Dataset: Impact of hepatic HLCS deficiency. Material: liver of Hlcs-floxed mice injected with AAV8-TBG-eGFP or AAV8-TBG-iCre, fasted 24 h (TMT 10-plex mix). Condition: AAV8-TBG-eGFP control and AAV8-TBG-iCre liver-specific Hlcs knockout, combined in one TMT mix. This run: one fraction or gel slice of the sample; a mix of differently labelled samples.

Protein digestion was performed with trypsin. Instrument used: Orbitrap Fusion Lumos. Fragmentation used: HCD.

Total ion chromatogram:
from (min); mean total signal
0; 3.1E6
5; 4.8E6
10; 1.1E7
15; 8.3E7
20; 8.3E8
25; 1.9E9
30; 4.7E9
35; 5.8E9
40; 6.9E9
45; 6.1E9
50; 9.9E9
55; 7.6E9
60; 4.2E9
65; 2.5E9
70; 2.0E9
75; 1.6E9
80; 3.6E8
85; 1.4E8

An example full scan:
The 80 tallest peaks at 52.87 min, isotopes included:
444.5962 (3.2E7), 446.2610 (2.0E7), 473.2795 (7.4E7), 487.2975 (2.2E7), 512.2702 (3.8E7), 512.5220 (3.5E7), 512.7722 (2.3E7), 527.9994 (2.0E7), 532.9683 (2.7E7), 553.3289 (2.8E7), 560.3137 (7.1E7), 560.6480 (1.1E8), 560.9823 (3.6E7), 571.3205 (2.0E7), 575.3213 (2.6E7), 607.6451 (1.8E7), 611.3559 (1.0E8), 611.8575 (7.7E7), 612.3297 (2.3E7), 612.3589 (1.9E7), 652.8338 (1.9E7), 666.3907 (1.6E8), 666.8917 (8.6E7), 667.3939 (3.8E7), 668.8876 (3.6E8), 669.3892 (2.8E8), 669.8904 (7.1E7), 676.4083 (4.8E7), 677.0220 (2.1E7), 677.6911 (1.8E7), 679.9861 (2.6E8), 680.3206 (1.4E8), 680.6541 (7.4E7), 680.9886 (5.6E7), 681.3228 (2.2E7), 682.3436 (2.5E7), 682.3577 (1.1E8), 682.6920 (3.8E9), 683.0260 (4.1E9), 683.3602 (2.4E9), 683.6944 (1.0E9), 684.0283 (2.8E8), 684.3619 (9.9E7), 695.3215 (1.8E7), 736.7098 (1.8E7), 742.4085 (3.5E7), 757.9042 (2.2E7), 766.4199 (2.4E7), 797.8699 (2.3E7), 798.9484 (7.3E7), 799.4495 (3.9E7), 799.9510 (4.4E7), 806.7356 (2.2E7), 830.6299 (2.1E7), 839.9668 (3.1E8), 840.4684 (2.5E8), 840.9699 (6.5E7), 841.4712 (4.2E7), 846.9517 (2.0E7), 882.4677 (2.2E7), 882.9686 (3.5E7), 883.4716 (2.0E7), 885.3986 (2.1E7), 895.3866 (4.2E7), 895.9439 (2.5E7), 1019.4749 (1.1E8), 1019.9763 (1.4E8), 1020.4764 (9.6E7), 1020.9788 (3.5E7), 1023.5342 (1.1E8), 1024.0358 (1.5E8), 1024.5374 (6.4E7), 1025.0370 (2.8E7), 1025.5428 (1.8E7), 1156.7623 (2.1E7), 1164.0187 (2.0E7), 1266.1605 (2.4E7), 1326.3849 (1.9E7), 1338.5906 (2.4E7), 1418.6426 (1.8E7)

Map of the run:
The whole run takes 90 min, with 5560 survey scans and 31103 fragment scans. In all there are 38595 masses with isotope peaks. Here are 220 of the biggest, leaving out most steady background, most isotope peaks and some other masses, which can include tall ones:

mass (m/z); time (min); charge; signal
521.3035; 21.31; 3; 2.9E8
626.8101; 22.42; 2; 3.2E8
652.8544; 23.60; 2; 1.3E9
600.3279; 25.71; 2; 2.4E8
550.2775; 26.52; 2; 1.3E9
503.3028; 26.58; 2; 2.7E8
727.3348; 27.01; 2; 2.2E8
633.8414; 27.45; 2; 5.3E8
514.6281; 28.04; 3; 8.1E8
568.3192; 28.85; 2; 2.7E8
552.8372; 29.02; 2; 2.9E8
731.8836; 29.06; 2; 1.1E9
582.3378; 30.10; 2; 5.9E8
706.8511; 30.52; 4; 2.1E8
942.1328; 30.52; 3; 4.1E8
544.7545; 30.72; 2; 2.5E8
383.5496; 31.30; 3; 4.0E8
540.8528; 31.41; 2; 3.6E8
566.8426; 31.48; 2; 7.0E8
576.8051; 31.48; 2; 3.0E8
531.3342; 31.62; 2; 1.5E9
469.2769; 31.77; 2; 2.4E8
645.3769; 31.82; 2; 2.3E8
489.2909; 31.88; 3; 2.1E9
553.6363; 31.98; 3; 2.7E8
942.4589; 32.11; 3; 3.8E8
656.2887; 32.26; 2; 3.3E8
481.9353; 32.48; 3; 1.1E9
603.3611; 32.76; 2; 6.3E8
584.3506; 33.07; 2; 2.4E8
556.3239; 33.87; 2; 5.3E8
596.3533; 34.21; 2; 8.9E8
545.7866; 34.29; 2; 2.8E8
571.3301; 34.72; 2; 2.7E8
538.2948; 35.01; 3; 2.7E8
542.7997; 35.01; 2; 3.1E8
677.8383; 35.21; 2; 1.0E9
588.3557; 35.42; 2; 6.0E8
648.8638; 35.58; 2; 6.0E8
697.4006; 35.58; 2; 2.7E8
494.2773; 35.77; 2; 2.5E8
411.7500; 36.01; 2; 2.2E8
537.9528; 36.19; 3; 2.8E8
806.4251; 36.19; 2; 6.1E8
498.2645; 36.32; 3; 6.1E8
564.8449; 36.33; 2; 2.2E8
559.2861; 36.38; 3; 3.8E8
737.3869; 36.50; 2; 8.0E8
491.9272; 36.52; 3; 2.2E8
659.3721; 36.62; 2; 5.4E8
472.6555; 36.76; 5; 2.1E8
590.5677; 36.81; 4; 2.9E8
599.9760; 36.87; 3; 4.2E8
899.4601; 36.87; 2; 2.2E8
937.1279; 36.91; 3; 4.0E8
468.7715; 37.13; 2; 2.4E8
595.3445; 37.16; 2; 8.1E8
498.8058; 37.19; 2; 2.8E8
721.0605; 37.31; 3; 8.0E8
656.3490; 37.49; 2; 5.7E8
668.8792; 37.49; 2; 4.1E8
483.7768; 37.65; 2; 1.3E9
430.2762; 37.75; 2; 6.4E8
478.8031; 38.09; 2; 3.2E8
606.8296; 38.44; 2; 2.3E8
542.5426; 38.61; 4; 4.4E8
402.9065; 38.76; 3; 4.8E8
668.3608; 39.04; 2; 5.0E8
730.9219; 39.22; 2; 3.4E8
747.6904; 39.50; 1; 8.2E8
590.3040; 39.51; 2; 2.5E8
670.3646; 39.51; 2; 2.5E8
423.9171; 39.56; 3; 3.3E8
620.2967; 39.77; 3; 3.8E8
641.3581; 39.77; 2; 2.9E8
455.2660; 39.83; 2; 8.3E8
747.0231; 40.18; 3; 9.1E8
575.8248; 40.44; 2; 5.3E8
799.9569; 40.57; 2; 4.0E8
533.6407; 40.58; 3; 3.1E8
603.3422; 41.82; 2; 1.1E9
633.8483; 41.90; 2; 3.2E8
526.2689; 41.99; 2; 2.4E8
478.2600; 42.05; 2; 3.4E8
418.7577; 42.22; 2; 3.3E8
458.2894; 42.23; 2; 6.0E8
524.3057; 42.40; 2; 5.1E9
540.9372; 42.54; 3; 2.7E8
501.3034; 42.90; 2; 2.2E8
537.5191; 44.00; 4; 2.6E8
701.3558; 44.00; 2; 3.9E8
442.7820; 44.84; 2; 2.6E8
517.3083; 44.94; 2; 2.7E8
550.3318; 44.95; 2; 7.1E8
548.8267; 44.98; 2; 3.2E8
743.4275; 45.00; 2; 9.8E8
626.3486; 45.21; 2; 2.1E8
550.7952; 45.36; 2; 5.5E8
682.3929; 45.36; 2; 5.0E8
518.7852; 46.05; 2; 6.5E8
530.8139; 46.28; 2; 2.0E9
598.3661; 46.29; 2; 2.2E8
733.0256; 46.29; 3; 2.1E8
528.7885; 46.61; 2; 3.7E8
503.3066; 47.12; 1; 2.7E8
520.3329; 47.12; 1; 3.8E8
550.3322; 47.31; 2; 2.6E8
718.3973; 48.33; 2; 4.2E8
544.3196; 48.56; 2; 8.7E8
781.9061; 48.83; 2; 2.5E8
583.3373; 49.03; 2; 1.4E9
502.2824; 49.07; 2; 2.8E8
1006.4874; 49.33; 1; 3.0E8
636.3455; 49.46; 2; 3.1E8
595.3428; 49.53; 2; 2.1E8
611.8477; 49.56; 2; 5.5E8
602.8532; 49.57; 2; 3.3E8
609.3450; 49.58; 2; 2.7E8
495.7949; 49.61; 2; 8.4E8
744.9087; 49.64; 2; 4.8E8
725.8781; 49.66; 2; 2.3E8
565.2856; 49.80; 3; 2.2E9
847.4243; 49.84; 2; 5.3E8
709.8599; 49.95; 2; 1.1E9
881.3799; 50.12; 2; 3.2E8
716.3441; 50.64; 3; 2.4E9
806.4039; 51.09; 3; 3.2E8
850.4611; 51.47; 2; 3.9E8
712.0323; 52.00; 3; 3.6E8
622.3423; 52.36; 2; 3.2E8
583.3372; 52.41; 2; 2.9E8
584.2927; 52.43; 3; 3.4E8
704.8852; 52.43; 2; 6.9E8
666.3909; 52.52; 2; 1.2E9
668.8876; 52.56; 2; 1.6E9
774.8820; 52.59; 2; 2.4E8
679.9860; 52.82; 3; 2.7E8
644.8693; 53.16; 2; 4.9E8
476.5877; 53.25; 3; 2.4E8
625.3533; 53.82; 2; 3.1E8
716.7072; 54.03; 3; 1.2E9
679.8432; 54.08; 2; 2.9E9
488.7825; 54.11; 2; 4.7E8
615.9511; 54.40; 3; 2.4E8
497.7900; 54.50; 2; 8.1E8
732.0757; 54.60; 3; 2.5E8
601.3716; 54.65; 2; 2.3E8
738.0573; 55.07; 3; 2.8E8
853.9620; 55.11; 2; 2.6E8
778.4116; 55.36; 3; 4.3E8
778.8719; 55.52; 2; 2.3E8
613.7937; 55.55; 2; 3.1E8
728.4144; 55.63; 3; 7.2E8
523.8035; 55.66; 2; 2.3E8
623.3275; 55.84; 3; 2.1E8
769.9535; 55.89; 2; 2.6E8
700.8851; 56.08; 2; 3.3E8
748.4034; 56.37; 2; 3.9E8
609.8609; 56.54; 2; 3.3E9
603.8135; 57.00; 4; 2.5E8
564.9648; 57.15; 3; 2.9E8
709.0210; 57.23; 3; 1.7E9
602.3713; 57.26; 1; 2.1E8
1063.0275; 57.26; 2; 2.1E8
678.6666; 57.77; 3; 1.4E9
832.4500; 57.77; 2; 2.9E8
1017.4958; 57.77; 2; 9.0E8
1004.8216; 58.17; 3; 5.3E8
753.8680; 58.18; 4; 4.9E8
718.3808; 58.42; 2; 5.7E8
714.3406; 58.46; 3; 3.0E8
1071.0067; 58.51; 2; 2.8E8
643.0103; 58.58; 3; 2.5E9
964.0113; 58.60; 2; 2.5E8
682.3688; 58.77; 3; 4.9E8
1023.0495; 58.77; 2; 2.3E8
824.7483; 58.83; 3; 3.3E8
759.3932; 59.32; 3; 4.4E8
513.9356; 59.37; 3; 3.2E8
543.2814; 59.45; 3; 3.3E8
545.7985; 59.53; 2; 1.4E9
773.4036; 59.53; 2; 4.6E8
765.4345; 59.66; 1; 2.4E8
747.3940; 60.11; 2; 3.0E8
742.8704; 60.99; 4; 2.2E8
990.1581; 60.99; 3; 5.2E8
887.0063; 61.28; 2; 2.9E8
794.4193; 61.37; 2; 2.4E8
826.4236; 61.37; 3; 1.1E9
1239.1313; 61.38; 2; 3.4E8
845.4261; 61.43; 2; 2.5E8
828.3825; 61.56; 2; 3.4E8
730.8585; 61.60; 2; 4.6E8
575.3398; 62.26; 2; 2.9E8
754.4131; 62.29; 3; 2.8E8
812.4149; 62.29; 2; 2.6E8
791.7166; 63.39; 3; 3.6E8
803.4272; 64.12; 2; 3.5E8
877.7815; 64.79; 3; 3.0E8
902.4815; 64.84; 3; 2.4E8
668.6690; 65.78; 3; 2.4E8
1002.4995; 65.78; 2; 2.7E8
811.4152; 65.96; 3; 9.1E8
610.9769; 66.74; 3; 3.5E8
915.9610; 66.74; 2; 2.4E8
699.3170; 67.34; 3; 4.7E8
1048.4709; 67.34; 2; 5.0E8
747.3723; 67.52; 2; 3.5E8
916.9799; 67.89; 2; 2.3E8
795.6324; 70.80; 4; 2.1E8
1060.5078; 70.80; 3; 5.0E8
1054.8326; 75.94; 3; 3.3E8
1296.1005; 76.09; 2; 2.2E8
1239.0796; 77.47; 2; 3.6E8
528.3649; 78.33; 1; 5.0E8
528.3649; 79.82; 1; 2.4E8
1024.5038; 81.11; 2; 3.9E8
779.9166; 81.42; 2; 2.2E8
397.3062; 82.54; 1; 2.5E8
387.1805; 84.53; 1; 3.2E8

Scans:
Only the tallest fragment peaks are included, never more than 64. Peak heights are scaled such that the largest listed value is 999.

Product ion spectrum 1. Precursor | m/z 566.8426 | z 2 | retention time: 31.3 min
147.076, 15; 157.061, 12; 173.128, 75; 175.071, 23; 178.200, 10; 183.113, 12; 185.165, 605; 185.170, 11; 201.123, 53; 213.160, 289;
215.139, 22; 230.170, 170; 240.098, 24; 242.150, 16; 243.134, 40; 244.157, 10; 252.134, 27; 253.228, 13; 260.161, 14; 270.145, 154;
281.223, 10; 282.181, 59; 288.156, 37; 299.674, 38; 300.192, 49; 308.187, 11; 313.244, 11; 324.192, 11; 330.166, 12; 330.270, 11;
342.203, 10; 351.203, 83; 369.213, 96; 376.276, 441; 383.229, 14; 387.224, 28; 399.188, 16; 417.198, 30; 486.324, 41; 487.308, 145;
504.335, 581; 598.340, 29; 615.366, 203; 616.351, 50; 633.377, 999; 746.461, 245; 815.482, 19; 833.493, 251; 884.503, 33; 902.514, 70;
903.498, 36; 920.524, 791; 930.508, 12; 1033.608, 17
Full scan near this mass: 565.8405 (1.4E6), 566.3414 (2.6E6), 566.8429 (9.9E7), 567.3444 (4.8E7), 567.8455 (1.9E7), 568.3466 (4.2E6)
Peak labels: {"y1 +K[TMT6plex]": 376.28, "y2 +Q": 504.34, "y3 +E": 633.38, "y4 +I": 746.46, "y5 +S": 833.49, "y6 +S": 920.52, "y7 +I": 1033.61, "b2 +VI": 213.16, "b3 +S": 300.19, "b4 +S": 387.22, "y2-H2O": 486.32, "y2-NH3": 487.31, "y3-H2O": 615.37, "y3-NH3": 616.35, "y5-H2O": 815.48, "y6-H2O": 902.51, "y6-NH3": 903.50, "b3-H2O": 282.18, "b4-H2O": 369.21, "a2": 185.17, "internal-SS-CO": 147.08, "internal-SS-H2O": 157.06, "internal-IS-CO": 173.13, "internal-SS": 175.07, "internal-IS-H2O": 183.11, "internal-IS": 201.12, "internal-IE-CO": 215.14, "internal-IE": 243.13, "internal-ISS-H2O": 270.15, "internal-ISS": 288.16, "internal-SIE": 330.17, "internal-SSIE": 417.20, "whole tag": 230.17}
Best candidate: VISSIEQK[TMT6plex] [0.98]

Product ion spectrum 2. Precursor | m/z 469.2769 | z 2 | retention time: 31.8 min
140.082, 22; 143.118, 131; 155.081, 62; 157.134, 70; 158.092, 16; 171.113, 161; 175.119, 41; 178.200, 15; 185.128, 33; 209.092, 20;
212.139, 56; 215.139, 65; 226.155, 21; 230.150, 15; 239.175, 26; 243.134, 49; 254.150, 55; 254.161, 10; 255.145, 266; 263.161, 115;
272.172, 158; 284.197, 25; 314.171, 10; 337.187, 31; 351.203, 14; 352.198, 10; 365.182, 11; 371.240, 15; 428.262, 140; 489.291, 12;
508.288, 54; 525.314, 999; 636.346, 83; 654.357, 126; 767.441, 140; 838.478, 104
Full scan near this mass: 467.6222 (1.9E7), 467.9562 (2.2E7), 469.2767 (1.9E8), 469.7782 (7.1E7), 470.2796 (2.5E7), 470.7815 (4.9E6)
Peak labels: {"y1 +R": 175.12, "y2 +P": 272.17, "y3 +V": 371.24, "y4 +G": 428.26, "y5 +P": 525.31, "y5++": 263.16, "y6 +E": 654.36, "y7 +I": 767.44, "y8 +A": 838.48, "b2 +VA": 171.11, "b3 +I": 284.20, "y1-NH3": 158.09, "y2-H2O": 254.16, "y2-NH3": 255.15, "y5-NH3": 508.29, "y6-H2O": 636.35, "a2": 143.12, "internal-PG": 155.08, "internal-AI-CO": 157.13, "internal-AI": 185.13, "internal-IE-CO": 215.14, "internal-IE": 243.13, "internal-PGV": 254.15, "internal-AIE": 314.17, "internal-PGVP": 351.20}
Best candidate: VAIEPGVPR [0.99]

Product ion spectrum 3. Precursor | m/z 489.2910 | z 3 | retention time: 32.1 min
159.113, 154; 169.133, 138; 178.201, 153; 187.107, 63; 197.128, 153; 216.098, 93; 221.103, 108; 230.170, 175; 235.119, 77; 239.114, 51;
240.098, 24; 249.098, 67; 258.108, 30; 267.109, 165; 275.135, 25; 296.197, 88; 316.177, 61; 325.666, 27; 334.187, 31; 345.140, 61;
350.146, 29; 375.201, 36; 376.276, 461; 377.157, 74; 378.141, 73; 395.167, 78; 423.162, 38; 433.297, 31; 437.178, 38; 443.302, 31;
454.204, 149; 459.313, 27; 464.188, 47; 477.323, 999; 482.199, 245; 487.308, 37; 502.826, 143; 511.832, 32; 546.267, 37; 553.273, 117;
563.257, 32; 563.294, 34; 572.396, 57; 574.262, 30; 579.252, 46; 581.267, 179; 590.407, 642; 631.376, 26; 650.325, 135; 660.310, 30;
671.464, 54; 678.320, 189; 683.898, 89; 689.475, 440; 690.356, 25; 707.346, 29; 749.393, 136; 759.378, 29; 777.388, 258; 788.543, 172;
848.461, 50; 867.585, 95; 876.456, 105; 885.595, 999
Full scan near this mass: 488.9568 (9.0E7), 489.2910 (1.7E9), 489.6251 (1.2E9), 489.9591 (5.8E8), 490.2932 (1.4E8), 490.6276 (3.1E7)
Peak labels: {"y1 +K[TMT6plex]": 376.28, "y2 +T": 477.32, "y3 +L": 590.41, "y4 +V": 689.48, "y5 +V": 788.54, "y6 +P": 885.60, "y6++": 443.30, "y7++ +H": 511.83, "y10++ +SQE": 683.90, "b2 +VS": 187.11, "b5 +QEH": 581.27, "b6 +P": 678.32, "b7 +V": 777.39, "b8 +V": 876.46, "y2-H2O": 459.31, "y3-H2O": 572.40, "y4-H2O": 671.46, "y6-H2O": 867.59, "y7-H2O++": 502.83, "y9-H2O++": 631.38, "b5-H2O": 563.26, "b6-H2O": 660.31, "b7-H2O": 759.38, "a2": 159.11, "a5": 553.27, "a6": 650.33, "a7": 749.39, "a8": 848.46, "internal-PV-CO": 169.13, "internal-PV": 197.13, "internal-SQ": 216.10, "internal-HP": 235.12, "internal-EH-CO": 239.11, "internal-QE-H2O": 240.10, "internal-EH-H2O": 249.10, "internal-QE": 258.11, "internal-EH": 267.11, "internal-PVV": 296.20, "internal-HPV": 334.19, "internal-SQE": 345.14, "internal-QEH-H2O": 377.16, "internal-QEH": 395.17, "internal-SQEH": 482.20, "whole tag": 230.17}
Best candidate: VSQEHPVVLTK[TMT6plex] [0.99]

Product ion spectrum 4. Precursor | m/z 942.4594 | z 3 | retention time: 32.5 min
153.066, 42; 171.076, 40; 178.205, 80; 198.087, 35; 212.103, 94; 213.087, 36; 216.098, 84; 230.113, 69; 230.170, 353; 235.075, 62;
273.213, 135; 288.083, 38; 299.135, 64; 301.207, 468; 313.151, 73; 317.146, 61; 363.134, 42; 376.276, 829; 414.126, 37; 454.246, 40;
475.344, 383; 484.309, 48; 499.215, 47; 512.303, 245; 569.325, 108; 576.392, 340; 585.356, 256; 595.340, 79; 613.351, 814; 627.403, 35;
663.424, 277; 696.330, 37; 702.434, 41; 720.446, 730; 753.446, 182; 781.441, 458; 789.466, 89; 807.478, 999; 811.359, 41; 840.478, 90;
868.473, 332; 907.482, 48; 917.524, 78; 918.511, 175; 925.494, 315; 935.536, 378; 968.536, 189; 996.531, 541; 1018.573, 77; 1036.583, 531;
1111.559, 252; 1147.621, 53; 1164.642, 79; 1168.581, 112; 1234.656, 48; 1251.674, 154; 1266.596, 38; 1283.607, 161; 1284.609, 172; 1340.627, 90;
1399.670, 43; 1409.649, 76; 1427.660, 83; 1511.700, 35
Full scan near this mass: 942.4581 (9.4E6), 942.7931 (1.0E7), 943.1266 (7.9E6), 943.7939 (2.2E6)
Peak labels: {"y1 +K[TMT6plex]": 376.28, "y2 +V": 475.34, "y3 +T": 576.39, "y4 +S": 663.42, "y5 +G": 720.45, "y6 +S": 807.48, "y7 +Q": 935.54, "y8 +T": 1036.58, "y9 +Q": 1164.64, "y10 +S": 1251.67, "b1 +[TMT6plex]-A": 301.21, "b3 +PN": 512.30, "b4 +T": 613.35, "b6 +PA": 781.44, "b7 +S": 868.47, "b8 +G": 925.49, "b9 +A": 996.53, "b10 +N[Deamidated]": 1111.56, "b11 +G": 1168.58, "b12 +D": 1283.61, "b13 +G": 1340.63, "b14 +S": 1427.66, "y5-H2O": 702.43, "y6-H2O": 789.47, "y7-H2O": 917.52, "y7-NH3": 918.51, "y8-H2O": 1018.57, "y9-NH3": 1147.62, "y10-NH3": 1234.66, "b4-H2O": 595.34, "b8-H2O": 907.48, "b14-H2O": 1409.65, "a1": 273.21, "a3": 484.31, "a4": 585.36, "a6": 753.45, "a7": 840.48, "a9": 968.54, "a14": 1399.67, "internal-NT-H2O": 198.09, "internal-PN": 212.10, "internal-NT": 216.10, "internal-QT": 230.11, "internal-SM[Oxidation]": 235.08, "internal-N[Deamidated]GD": 288.08, "internal-SQT-H2O": 299.14, "internal-PNT": 313.15, "internal-SQT": 317.15, "internal-M[Oxidation]SQ": 363.13, "internal-PASGAN[Deamidated]": 499.22, "whole tag": 230.17, "b12 isotope": 1284.61}
Best candidate: [TMT6plex]-APNTPASGAN[Deamidated]GDGSM[Oxidation]SQTQSGSTVK[TMT6plex] [0.99]

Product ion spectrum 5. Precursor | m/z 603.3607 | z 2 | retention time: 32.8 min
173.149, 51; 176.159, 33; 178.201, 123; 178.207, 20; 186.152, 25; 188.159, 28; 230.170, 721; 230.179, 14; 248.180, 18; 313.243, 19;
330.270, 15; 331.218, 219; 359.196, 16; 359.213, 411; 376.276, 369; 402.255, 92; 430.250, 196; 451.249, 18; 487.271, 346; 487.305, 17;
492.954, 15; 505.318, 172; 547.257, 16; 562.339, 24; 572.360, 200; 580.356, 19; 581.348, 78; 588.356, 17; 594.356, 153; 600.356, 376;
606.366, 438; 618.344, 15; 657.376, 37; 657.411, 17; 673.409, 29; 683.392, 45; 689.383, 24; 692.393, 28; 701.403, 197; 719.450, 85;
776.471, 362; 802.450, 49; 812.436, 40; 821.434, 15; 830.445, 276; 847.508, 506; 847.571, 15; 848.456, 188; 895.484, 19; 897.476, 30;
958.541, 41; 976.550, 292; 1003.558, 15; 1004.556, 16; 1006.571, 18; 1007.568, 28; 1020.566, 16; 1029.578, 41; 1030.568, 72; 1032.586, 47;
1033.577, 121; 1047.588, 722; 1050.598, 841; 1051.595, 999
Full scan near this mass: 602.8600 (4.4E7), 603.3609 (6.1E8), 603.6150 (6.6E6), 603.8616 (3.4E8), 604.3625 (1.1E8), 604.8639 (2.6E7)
Peak labels: {"y1 +K[TMT6plex]": 376.28, "y2 +E": 505.32, "y3 +T": 606.37, "y4 +I": 719.45, "y5 +G": 776.47, "y6 +A": 847.51, "b1 +[TMT6plex]-E": 359.21, "b2 +A": 430.25, "b3 +G": 487.27, "b4 +I": 600.36, "b5 +T": 701.40, "b6 +E": 830.45, "y2-H2O": 487.31, "y3-H2O": 588.36, "b5-H2O": 683.39, "b6-H2O": 812.44, "a1": 331.22, "a2": 402.26, "a4": 572.36, "a5": 673.41, "a6": 802.45, "p-H2O++": 594.36, "whole tag": 230.17}
Best candidate: [TMT6plex]-EAGITEK[TMT6plex] [0.99]

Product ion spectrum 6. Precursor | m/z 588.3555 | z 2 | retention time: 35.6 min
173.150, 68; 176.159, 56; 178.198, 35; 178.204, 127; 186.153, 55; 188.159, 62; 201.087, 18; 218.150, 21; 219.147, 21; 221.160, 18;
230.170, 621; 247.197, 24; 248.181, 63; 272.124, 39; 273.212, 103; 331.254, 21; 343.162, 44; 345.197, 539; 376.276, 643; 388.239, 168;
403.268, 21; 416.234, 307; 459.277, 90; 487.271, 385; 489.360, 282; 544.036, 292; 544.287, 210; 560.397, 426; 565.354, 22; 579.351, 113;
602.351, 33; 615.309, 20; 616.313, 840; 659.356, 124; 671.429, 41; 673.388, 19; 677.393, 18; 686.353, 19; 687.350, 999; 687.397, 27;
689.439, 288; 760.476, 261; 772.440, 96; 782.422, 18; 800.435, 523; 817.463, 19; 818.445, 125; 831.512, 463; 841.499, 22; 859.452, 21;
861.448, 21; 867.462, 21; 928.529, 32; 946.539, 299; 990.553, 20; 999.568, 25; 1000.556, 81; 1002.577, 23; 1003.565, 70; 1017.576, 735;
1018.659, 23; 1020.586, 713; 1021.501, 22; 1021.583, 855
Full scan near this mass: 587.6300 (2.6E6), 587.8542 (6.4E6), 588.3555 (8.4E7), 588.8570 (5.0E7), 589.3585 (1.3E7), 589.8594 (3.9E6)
Peak labels: {"y1 +K[TMT6plex]": 376.28, "y2 +I": 489.36, "y3 +A": 560.40, "y4 +E": 689.44, "y5 +A": 760.48, "y6 +A": 831.51, "b1 +[TMT6plex]-D": 345.20, "b2 +A": 416.23, "b3 +A": 487.27, "b4 +E": 616.31, "b5 +A": 687.35, "b6 +I": 800.44, "y4-H2O": 671.43, "b6-H2O": 782.42, "a2": 388.24, "a3": 459.28, "a5": 659.36, "a6": 772.44, "p-H2O++": 579.35, "internal-AE": 201.09, "internal-AAE": 272.12, "internal-AAEA": 343.16, "whole tag": 230.17}
Best candidate: [TMT6plex]-DAAEAIK[TMT6plex] [0.99]

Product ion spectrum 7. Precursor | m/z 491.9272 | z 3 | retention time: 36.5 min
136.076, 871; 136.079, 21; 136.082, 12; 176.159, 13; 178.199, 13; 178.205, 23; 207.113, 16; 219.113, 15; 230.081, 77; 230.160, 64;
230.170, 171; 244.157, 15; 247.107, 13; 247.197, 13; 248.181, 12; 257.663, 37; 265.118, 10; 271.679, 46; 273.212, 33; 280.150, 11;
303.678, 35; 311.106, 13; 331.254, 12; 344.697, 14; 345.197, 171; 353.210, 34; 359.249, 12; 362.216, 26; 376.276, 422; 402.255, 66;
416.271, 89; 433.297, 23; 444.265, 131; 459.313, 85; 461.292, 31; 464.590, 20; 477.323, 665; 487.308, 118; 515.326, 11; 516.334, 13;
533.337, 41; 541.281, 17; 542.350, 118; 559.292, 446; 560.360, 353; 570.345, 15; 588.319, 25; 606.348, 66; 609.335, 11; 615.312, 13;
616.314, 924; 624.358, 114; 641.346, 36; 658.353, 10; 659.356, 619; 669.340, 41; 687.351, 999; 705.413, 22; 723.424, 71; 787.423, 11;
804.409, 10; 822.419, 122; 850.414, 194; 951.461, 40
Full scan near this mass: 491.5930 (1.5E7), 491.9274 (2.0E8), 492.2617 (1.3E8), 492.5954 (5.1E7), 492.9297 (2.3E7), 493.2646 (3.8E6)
Peak labels: {"y1 +K[TMT6plex]": 376.28, "y2 +T": 477.32, "y3 +M[Oxidation]": 624.36, "y4 +Y": 787.42, "b1 +[TMT6plex]-D": 345.20, "b2 +V": 444.27, "b3 +D": 559.29, "b4 +G": 616.31, "b5 +A": 687.35, "b6 +Y": 850.41, "y1-NH3": 359.25, "y2-H2O": 459.31, "y2-H2O++": 230.16, "y3-CH4SO": 560.36, "y3-H2O": 606.35, "y3-H2O++": 303.68, "y4-CH4SO": 723.42, "b3-H2O": 541.28, "b5-H2O": 669.34, "a2": 416.27, "a4": 588.32, "a5": 659.36, "a6": 822.42, "internal-YM[Oxidation]": 311.11, "imm Y": 136.08, "whole tag": 230.17}
Best candidate: [TMT6plex]-DVDGAYM[Oxidation]TK[TMT6plex] [0.99]

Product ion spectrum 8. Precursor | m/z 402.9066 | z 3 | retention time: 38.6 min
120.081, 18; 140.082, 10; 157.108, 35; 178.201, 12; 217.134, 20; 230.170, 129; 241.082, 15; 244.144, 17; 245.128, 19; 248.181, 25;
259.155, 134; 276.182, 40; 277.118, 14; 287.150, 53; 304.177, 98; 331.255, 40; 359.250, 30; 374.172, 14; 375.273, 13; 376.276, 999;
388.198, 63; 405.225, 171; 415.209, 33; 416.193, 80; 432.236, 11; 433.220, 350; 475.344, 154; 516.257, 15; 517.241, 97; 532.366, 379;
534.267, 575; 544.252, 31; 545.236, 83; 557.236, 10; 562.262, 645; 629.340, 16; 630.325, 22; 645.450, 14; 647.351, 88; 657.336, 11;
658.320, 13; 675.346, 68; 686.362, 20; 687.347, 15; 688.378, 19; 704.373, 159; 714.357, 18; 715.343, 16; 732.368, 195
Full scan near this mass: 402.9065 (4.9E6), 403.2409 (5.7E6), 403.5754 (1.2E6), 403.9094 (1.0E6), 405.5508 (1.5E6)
Peak labels: {"y1 +K[TMT6plex]": 376.28, "y2 +V": 475.34, "y3 +G": 532.37, "y4 +L": 645.45, "b2 +RF": 304.18, "b3 +E": 433.22, "b4 +E": 562.26, "b5 +L": 675.35, "b6 +G": 732.37, "y1-NH3": 359.25, "b2-NH3": 287.15, "b3-H2O": 415.21, "b3-NH3": 416.19, "b4-H2O": 544.25, "b4-NH3": 545.24, "b5-H2O": 657.34, "b5-NH3": 658.32, "b6-H2O": 714.36, "b6-NH3": 715.34, "a2": 276.18, "a3": 405.23, "a4": 534.27, "a5": 647.35, "a6": 704.37, "internal-FE": 277.12, "imm F": 120.08, "whole tag": 230.17}
Best candidate: RFEELGVK[TMT6plex] [0.99]

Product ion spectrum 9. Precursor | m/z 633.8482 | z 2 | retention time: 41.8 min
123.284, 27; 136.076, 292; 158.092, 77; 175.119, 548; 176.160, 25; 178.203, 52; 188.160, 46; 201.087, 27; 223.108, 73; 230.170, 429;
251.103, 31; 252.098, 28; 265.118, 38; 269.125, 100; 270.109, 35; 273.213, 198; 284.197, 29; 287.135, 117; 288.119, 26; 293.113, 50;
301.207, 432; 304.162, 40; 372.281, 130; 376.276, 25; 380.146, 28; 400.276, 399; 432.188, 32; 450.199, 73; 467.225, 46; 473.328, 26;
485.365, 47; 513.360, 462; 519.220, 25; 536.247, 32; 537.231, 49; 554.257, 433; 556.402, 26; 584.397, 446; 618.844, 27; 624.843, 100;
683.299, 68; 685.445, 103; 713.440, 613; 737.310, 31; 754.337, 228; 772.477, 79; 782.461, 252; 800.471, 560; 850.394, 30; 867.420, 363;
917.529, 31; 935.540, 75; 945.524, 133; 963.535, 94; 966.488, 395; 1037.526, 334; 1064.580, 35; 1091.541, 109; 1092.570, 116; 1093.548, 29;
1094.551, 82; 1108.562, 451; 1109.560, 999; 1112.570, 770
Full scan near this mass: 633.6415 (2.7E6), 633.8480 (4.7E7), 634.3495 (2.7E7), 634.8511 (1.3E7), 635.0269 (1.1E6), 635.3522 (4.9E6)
Peak labels: {"y1 +R": 175.12, "y2 +E": 304.16, "y3 +Y": 467.23, "y4 +S": 554.26, "y5 +E": 683.30, "y6 +A": 754.34, "y7 +L": 867.42, "y8 +V": 966.49, "b1 +[TMT6plex]-A": 301.21, "b2 +V": 400.28, "b3 +L": 513.36, "b4 +A": 584.40, "b5 +E": 713.44, "b6 +S": 800.47, "b7 +Y": 963.54, "b8 +E": 1092.57, "y1-NH3": 158.09, "y2-NH3": 287.14, "y3-NH3": 450.20, "y4-H2O": 536.25, "y4-NH3": 537.23, "y6-NH3": 737.31, "y7-NH3": 850.39, "b6-H2O": 782.46, "b7-H2O": 945.52, "a1": 273.21, "a2": 372.28, "a3": 485.37, "a4": 556.40, "a5": 685.45, "a6": 772.48, "a7": 935.54, "a8": 1064.58, "p-H2O++": 624.84, "internal-AE": 201.09, "internal-SY-CO": 223.11, "internal-SY": 251.10, "internal-YE-CO": 265.12, "internal-AES-H2O": 270.11, "internal-VLA": 284.20, "internal-AES": 288.12, "internal-YE": 293.11, "internal-ESY": 380.15, "imm Y": 136.08, "whole tag": 230.17}
Best candidate: [TMT6plex]-AVLAESYER [0.99]

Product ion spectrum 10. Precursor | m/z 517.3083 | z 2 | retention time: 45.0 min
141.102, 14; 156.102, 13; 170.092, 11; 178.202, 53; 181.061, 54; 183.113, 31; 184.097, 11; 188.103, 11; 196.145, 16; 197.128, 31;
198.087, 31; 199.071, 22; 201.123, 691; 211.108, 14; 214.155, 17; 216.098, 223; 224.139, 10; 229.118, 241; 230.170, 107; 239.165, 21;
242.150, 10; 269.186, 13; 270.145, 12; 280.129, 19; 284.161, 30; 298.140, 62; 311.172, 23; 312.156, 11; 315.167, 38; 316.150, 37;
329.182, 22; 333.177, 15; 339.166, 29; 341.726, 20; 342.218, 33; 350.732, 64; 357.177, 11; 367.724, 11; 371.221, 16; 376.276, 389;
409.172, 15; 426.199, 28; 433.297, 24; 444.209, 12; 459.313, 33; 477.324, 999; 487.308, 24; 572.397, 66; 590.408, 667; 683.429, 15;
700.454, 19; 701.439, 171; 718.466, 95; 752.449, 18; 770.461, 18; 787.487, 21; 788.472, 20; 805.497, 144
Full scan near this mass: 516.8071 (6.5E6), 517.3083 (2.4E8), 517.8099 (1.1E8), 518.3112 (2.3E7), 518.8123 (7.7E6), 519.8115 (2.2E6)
Peak labels: {"y1 +K[TMT6plex]": 376.28, "y2 +T": 477.32, "y3 +L": 590.41, "y4 +Q": 718.47, "y5 +S": 805.50, "b2 +DL": 229.12, "b3 +S": 316.15, "b4 +Q": 444.21, "y2-H2O": 459.31, "y3-H2O": 572.40, "y4-H2O": 700.45, "y4-NH3": 701.44, "y4-H2O++": 350.73, "y5-H2O": 787.49, "y5-NH3": 788.47, "b2-H2O": 211.11, "b3-H2O": 298.14, "b4-H2O": 426.20, "a2": 201.12, "internal-SQ-CO": 188.10, "internal-SQ-H2O": 198.09, "internal-QL-CO": 214.16, "internal-SQ": 216.10, "internal-QL": 242.15, "internal-LSQ-H2O": 311.17, "internal-LSQ": 329.18, "whole tag": 230.17}
Best candidate: DLSQLTK[TMT6plex] [0.98]

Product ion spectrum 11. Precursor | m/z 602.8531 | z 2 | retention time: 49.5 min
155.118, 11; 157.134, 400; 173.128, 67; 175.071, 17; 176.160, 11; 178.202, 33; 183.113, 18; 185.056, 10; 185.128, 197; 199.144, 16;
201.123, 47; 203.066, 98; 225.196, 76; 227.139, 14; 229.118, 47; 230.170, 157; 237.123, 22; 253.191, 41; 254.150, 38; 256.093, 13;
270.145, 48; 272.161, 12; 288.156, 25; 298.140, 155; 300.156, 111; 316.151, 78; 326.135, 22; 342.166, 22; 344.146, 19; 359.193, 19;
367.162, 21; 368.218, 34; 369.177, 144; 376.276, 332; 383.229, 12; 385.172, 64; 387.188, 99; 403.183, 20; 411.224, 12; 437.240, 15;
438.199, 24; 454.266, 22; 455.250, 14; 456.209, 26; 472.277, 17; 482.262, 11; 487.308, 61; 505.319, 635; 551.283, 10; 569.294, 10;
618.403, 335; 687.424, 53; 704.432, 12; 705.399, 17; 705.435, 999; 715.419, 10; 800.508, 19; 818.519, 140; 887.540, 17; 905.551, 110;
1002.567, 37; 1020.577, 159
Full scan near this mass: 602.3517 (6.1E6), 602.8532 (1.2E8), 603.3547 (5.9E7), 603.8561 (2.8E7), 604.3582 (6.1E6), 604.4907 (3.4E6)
Peak labels: {"y1 +K[TMT6plex]": 376.28, "y2 +E": 505.32, "y3 +I": 618.40, "y4 +S": 705.44, "y5 +L": 818.52, "y6 +S": 905.55, "y7 +D": 1020.58, "b2 +AI": 185.13, "b3 +D": 300.16, "b4 +S": 387.19, "y2-H2O": 487.31, "y4-H2O": 687.42, "y5-H2O": 800.51, "y6-H2O": 887.54, "y7-H2O": 1002.57, "b4-H2O": 369.18, "b5-H2O": 482.26, "b6-H2O": 569.29, "a2": 157.13, "a3": 272.16, "a4": 359.19, "internal-SL-CO": 173.13, "internal-DS-CO": 175.07, "internal-SL-H2O": 183.11, "internal-DS-H2O": 185.06, "internal-SL": 201.12, "internal-DS": 203.07, "internal-ID": 229.12, "internal-SLS-H2O": 270.15, "internal-SLS": 288.16, "internal-IDS-H2O": 298.14, "internal-IDS": 316.15, "internal-DSLS": 403.18, "whole tag": 230.17}
Best candidate: AIDSLSIEK[TMT6plex] [0.99]

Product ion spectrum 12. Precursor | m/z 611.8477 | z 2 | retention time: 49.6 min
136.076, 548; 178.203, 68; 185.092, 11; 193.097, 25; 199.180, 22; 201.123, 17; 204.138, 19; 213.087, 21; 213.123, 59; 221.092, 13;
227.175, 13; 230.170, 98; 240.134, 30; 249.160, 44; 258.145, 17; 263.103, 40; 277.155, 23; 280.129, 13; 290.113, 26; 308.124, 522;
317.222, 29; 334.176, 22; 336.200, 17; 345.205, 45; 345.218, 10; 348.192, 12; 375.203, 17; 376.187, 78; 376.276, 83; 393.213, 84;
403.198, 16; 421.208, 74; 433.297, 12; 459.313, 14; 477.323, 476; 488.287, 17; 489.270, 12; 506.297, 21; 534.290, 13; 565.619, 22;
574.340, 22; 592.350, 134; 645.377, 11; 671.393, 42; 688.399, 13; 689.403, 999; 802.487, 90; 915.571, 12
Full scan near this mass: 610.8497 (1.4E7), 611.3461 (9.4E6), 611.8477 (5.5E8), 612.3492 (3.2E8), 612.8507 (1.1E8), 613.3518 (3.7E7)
Peak labels: {"y1 +K[TMT6plex]": 376.28, "y2 +T": 477.32, "y3 +D": 592.35, "y4 +P": 689.40, "y4++": 345.21, "y5 +L": 802.49, "y6 +L": 915.57, "b3 +SGY": 308.12, "b4 +L": 421.21, "b5 +L": 534.29, "y2-H2O": 459.31, "y3-H2O": 574.34, "y4-H2O": 671.39, "y4-H2O++": 336.20, "b3-H2O": 290.11, "b4-H2O": 403.20, "a3": 280.13, "a4": 393.21, "a5": 506.30, "internal-PD-CO": 185.09, "internal-GY-CO": 193.10, "internal-LL-CO": 199.18, "internal-PD": 213.09, "internal-GY": 221.09, "internal-LL": 227.18, "internal-YL-CO": 249.16, "internal-YL": 277.16, "internal-GYL": 334.18, "imm Y": 136.08, "whole tag": 230.17}
Best candidate: SGYLLPDTK[TMT6plex] [0.99]

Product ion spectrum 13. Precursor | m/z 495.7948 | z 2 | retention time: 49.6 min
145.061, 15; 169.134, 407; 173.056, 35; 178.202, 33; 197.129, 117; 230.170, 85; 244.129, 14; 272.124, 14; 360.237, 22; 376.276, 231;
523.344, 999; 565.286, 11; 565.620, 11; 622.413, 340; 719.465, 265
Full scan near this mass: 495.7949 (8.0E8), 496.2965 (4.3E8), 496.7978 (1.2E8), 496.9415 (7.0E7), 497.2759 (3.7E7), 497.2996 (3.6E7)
Peak labels: {"y1 +K[TMT6plex]": 376.28, "y2 +F": 523.34, "y3 +V": 622.41, "y4 +P": 719.47, "y4++": 360.24, "b2 +DG": 173.06, "b3 +V": 272.12, "a2": 145.06, "a3": 244.13, "internal-VP-CO": 169.13, "internal-VP": 197.13, "whole tag": 230.17}
Best candidate: DGVPVFK[TMT6plex] [0.99]

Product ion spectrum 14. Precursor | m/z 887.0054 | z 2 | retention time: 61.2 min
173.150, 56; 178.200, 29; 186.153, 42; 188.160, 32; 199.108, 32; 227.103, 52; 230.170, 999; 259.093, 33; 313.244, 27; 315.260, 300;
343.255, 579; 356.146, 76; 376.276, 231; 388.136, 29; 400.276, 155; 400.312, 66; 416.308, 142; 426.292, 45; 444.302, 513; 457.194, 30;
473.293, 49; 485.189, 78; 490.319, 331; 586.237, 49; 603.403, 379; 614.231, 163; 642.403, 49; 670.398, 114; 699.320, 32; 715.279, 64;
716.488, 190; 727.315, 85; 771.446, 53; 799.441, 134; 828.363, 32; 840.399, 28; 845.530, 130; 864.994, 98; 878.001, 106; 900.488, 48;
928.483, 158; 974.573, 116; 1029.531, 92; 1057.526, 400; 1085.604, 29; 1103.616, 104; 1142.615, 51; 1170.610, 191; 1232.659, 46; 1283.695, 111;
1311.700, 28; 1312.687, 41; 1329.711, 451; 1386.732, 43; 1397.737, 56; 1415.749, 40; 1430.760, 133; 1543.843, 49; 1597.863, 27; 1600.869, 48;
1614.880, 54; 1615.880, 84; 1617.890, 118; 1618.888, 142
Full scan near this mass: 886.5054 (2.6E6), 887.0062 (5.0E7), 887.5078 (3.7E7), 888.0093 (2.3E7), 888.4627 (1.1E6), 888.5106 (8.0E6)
Peak labels: {"y1 +K[TMT6plex]": 376.28, "y2 +N": 490.32, "y3 +L": 603.40, "y4 +I": 716.49, "y5 +E": 845.53, "y6 +E": 974.57, "y7 +E": 1103.62, "y8 +E": 1232.66, "y9 +P": 1329.71, "y10 +T": 1430.76, "b1 +[TMT6plex]-L": 343.26, "b2 +T": 444.30, "b4 +PE": 670.40, "b5 +E": 799.44, "b6 +E": 928.48, "b7 +E": 1057.53, "b8 +I": 1170.61, "b9 +L": 1283.70, "b10 +N": 1397.74, "y2-NH3": 473.29, "y7-H2O": 1085.60, "y9-H2O": 1311.70, "y9-NH3": 1312.69, "b2-H2O": 426.29, "a1": 315.26, "a2": 416.31, "a4": 642.40, "a5": 771.45, "a6": 900.49, "a7": 1029.53, "a8": 1142.62, "p-H2O++": 878.00, "internal-TP": 199.11, "internal-PE": 227.10, "internal-EE": 259.09, "internal-PEE": 356.15, "internal-EEE": 388.14, "internal-TPEE": 457.19, "internal-PEEE": 485.19, "internal-PEEEE": 614.23, "internal-PEEEEI": 727.32, "whole tag": 230.17}
Best candidate: [TMT6plex]-LTPEEEEILNK[TMT6plex] [0.99]

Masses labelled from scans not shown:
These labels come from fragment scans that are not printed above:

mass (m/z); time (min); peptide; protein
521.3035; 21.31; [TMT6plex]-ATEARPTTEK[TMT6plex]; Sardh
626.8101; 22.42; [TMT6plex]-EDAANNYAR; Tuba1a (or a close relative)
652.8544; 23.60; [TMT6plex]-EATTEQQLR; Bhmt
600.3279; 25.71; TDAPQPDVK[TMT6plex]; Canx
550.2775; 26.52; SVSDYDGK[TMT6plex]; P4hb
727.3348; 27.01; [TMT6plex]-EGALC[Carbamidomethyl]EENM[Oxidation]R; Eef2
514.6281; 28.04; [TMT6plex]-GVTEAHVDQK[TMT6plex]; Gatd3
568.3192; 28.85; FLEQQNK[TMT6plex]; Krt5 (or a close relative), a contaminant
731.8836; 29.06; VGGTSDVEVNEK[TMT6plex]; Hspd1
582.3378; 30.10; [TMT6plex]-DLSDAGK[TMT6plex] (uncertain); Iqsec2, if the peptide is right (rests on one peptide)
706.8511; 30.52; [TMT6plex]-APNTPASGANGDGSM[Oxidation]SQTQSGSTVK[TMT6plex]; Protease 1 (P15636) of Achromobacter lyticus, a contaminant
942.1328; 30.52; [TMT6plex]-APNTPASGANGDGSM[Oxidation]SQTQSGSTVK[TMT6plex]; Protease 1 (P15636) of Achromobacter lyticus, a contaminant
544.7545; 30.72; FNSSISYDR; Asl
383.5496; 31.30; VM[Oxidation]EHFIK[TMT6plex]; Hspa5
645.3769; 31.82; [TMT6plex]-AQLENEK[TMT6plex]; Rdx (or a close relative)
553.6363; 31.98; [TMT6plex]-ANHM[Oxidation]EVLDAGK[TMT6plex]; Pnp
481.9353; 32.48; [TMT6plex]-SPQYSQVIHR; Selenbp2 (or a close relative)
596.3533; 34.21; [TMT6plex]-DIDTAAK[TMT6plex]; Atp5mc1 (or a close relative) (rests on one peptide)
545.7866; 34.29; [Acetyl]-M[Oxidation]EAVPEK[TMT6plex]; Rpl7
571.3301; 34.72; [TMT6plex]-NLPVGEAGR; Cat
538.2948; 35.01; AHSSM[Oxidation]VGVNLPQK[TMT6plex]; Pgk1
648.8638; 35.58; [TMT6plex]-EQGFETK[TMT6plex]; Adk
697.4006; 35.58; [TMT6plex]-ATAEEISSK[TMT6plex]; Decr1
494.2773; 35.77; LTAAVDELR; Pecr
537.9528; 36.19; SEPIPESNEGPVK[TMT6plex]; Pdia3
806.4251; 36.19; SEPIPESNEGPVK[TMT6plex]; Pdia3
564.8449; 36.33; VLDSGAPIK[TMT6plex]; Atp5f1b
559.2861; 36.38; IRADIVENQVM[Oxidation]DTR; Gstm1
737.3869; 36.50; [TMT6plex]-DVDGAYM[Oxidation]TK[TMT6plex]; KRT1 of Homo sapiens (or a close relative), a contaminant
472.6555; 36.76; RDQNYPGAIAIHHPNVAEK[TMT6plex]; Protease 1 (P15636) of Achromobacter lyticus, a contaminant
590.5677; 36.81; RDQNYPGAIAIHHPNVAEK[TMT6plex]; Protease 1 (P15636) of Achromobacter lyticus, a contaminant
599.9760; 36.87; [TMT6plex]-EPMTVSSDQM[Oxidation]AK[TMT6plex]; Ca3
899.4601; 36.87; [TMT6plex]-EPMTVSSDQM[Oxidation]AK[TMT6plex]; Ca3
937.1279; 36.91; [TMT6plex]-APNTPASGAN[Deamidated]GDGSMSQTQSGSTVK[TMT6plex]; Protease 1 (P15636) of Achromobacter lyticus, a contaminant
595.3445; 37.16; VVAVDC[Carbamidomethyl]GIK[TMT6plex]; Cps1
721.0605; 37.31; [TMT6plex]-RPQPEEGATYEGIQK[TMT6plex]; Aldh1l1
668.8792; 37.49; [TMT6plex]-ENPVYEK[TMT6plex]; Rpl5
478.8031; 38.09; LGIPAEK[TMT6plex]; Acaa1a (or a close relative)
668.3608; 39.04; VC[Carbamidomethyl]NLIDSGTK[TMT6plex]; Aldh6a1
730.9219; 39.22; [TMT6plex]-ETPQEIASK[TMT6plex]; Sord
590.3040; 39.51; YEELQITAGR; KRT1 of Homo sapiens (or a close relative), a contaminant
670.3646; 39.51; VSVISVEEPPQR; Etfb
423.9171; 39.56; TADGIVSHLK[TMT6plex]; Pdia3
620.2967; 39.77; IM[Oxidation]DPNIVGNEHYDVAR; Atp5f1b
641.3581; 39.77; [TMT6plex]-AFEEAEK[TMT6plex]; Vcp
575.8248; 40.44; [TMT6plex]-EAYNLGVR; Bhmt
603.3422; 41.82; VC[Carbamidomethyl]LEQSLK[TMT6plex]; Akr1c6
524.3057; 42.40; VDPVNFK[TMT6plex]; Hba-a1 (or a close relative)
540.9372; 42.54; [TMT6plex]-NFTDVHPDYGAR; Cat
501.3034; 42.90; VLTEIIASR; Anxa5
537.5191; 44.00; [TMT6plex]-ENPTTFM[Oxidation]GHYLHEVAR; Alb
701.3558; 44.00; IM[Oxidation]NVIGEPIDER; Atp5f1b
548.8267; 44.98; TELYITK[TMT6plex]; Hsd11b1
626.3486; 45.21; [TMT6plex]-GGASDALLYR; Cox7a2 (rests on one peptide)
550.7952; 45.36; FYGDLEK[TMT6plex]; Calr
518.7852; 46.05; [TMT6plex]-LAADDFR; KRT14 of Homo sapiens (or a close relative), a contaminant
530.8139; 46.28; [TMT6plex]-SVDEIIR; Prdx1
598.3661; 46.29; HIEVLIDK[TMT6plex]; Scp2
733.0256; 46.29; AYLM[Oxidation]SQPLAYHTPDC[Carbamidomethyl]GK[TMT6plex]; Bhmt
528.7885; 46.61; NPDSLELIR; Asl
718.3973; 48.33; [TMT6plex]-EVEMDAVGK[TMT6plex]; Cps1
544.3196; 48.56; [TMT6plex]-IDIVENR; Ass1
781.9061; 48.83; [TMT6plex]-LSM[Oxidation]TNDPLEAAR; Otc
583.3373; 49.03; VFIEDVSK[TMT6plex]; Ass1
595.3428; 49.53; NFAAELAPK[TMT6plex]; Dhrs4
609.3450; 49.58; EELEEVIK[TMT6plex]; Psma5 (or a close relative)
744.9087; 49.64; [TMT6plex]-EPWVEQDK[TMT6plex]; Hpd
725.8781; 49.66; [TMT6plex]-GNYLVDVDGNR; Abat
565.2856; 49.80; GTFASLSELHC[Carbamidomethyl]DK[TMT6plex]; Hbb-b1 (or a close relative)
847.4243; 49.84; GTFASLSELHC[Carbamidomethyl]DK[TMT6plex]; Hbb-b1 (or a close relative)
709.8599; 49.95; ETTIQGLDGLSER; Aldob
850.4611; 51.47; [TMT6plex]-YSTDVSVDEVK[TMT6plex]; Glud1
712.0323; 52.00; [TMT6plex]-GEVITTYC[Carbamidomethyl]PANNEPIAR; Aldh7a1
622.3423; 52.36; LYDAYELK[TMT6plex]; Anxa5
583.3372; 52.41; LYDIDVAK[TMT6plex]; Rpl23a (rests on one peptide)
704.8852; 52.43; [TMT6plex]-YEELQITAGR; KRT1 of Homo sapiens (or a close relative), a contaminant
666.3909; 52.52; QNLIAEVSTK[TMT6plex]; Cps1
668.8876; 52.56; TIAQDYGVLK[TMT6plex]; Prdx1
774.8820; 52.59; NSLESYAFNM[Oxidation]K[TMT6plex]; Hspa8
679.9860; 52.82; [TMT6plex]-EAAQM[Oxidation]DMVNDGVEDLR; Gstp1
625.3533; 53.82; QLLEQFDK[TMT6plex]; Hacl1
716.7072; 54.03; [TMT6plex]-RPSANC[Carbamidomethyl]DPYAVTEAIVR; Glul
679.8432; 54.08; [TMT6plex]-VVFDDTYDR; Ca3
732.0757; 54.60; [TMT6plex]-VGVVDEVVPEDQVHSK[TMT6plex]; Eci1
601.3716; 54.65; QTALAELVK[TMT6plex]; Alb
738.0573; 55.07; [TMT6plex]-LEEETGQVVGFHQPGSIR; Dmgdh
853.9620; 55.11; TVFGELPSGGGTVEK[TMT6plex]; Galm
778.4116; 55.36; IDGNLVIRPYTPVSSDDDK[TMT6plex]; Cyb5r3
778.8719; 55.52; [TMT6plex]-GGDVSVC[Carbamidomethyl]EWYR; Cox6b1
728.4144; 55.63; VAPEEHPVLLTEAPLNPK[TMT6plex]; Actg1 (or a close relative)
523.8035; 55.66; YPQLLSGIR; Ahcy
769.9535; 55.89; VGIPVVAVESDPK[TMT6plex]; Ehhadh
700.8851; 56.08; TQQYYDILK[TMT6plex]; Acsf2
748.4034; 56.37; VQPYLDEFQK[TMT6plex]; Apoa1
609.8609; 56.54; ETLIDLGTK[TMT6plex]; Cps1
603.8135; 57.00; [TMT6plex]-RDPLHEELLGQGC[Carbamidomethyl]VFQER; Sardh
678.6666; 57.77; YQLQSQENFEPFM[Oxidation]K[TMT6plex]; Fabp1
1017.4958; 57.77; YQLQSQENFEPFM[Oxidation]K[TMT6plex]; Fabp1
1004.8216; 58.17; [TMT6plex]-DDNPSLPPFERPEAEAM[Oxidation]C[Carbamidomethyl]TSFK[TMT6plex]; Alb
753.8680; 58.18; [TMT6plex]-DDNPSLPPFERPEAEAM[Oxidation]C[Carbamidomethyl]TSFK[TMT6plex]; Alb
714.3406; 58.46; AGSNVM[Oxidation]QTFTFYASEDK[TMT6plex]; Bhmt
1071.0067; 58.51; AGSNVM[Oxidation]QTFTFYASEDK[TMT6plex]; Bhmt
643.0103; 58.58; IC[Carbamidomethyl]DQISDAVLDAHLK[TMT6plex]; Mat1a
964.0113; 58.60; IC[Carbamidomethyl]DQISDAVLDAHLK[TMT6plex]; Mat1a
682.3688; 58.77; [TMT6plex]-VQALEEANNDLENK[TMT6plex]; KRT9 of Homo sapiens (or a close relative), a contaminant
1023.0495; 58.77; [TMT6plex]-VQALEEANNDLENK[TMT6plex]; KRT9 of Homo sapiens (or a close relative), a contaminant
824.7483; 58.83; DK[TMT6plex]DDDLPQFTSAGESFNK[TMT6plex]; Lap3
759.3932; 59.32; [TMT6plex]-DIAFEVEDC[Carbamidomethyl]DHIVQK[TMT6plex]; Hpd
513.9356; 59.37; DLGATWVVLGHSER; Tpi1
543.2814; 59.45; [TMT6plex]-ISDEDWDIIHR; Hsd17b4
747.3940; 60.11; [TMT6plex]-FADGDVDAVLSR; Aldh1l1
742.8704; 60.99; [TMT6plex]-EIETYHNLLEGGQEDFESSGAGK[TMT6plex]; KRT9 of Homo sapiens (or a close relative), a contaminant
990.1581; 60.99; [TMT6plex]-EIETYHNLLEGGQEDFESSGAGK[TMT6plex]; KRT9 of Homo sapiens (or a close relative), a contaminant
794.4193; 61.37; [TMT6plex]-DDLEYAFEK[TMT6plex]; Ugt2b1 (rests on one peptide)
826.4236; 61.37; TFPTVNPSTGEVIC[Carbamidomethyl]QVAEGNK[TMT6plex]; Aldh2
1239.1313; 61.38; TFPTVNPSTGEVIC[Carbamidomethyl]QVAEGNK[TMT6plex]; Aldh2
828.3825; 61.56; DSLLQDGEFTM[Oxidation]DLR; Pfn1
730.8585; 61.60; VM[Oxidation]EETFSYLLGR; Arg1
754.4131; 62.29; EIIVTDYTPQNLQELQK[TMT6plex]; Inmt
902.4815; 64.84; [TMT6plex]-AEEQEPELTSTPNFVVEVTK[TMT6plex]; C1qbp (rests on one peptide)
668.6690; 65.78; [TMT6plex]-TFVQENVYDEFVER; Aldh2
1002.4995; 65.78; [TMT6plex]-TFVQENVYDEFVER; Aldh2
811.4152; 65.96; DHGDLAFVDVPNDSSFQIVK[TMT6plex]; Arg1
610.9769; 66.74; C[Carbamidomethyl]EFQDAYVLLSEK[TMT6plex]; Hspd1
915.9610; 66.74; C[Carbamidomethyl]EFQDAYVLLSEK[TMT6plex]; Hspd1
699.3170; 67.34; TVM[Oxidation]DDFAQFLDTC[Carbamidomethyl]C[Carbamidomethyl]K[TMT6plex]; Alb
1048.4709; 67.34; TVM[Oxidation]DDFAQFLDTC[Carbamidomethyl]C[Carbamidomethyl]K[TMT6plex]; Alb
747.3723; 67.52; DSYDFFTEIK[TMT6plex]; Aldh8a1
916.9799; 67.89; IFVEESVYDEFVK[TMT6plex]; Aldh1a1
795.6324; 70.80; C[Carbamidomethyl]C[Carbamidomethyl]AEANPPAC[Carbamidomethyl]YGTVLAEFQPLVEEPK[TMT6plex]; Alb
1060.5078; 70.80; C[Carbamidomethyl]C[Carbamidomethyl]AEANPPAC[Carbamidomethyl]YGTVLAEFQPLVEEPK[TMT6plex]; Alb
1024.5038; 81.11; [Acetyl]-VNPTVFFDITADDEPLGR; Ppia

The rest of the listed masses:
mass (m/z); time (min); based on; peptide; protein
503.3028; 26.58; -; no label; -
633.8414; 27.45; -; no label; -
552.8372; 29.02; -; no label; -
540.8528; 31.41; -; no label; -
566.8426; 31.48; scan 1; VISSIEQK[TMT6plex]; Ywhah (or a close relative)
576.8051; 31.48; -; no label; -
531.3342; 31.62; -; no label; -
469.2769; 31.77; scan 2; VAIEPGVPR; Sord
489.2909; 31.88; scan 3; VSQEHPVVLTK[TMT6plex]; Cps1
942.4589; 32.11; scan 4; [TMT6plex]-APNTPASGAN[Deamidated]GDGSM[Oxidation]SQTQSGSTVK[TMT6plex]; Protease 1 (P15636) of Achromobacter lyticus, a contaminant
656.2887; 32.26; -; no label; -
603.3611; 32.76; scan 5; [TMT6plex]-EAGITEK[TMT6plex]; Tpi1
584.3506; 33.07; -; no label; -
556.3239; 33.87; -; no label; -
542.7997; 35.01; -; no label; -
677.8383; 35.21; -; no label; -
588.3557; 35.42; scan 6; [TMT6plex]-DAAEAIK[TMT6plex]; Idh1
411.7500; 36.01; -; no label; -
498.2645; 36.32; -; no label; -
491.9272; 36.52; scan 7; [TMT6plex]-DVDGAYM[Oxidation]TK[TMT6plex]; KRT1 of Homo sapiens (or a close relative), a contaminant
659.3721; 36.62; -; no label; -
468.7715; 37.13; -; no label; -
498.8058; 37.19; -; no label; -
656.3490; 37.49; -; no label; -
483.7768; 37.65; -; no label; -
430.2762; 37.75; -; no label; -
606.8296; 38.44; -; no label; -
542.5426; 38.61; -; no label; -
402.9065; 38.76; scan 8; RFEELGVK[TMT6plex]; Glo1
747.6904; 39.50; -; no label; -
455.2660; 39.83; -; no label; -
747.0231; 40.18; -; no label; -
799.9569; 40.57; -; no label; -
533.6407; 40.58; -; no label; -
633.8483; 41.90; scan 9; [TMT6plex]-AVLAESYER; Aco1
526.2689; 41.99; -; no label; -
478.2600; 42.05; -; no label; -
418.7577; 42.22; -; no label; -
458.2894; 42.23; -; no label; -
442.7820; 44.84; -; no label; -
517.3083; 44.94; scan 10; DLSQLTK[TMT6plex]; Pygl (or a close relative)
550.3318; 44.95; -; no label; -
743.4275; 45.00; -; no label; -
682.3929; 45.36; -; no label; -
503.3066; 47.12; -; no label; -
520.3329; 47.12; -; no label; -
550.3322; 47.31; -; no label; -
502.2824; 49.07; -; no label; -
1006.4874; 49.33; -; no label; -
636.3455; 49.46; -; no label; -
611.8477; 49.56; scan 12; SGYLLPDTK[TMT6plex]; Hsp90b1
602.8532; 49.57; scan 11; AIDSLSIEK[TMT6plex]; Sardh
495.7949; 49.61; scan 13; DGVPVFK[TMT6plex]; Aldh1l1
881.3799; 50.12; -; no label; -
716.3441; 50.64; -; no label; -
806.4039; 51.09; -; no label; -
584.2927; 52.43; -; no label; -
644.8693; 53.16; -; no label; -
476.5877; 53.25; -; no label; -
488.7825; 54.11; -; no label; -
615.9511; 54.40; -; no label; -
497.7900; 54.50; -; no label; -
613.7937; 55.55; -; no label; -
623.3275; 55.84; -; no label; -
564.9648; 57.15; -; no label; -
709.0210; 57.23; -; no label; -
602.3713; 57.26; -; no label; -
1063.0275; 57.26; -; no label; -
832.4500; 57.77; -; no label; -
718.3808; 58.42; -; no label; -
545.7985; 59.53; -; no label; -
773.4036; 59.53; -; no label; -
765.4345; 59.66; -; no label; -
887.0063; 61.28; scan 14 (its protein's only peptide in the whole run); [TMT6plex]-LTPEEEEILNK[TMT6plex]; Rps8 (rests on one peptide)
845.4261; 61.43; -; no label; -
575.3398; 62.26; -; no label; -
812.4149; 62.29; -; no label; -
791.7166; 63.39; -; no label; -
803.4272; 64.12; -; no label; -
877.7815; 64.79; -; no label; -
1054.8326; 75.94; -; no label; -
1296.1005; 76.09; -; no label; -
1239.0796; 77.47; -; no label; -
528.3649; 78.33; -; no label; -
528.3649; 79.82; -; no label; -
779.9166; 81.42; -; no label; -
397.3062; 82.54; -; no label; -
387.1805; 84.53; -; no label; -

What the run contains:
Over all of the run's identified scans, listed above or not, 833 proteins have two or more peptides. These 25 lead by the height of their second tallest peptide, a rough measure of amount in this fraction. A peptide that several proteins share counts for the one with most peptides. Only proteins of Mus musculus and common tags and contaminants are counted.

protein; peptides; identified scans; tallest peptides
Carbamoyl-phosphate synthase [ammonia], mitochondrial (Cps1, Q8C196); 23; 68; 3.3E9 2.1E9 1.2E9
Peroxiredoxin-1 (Prdx1, P35700); 3; 11; 2.0E9 1.6E9 5.6E6
Betaine--homocysteine S-methyltransferase 1 (Bhmt, O35490); 14; 248; 4.0E9 1.3E9 5.3E8
Argininosuccinate synthase (Ass1, P16460); 6; 29; 1.4E9 8.7E8 8.4E7
Cytosolic 10-formyltetrahydrofolate dehydrogenase (Aldh1l1, Q8R0Y6); 9; 28; 8.4E8 8.0E8 3.0E8
Keratin, type II cytoskeletal 1 (KRT1, P04264, Homo sapiens), a common contaminant; 18; 47; 8.0E8 6.9E8 8.1E7
Endoplasmin (Hsp90b1, P08113); 7; 26; 1.1E9 5.5E8 3.4E7
Albumin (Alb, P07724); 20; 148; 5.3E8 5.0E8 5.0E8
Keratin, type I cytoskeletal 9 (KRT9, P35527, Homo sapiens), a common contaminant; 11; 81; 5.2E8 4.9E8 1.6E8
Arginase-1 (Arg1, Q61176); 6; 22; 9.1E8 4.6E8 6.6E7
4-hydroxyphenylpyruvate dioxygenase (Hpd, P49429); 7; 112; 4.8E8 4.4E8 5.4E7
Carbonic anhydrase 3 (Ca3, P16015); 10; 37; 2.9E9 4.2E8 1.4E8
ATP synthase F(1) complex catalytic subunit beta, mitochondrial (Atp5f1b, P56480); 8; 26; 3.9E8 3.8E8 2.2E8
60 kDa heat shock protein, mitochondrial (Hspd1, P63038); 8; 53; 1.1E9 3.5E8 1.9E8
Protein disulfide-isomerase A3 (Pdia3, P27773); 9; 25; 6.1E8 3.3E8 1.3E8
Keratin, type I cytoskeletal 14 (KRT14, P02533, Homo sapiens), a common contaminant; 8; 20; 6.5E8 3.3E8 1.1E8
Triosephosphate isomerase (Tpi1, P17751); 5; 29; 6.3E8 3.2E8 1.9E8
Protease 1 (P15636, Achromobacter lyticus), a common contaminant; 10; 124; 4.1E8 2.9E8 1.8E8
Sarcosine dehydrogenase, mitochondrial (Sardh, Q99LB7); 9; 26; 3.3E8 2.9E8 2.5E8
Aldehyde dehydrogenase, mitochondrial (Aldh2, P47738); 7; 36; 1.1E9 2.7E8 2.0E8
Catalase (Cat, P24270); 10; 29; 2.7E8 2.7E8 3.4E7
Argininosuccinate lyase (Asl, Q91YI0); 6; 15; 3.7E8 2.5E8 1.5E8
Sorbitol dehydrogenase (Sord, Q64442); 6; 43; 3.4E8 2.4E8 6.0E7
Annexin A5 (Anxa5, P48036); 3; 4; 3.2E8 2.2E8 0
Hemoglobin subunit beta-1 (Hbb-b1, P02088); 8; 37; 2.2E9 2.0E8 2.5E7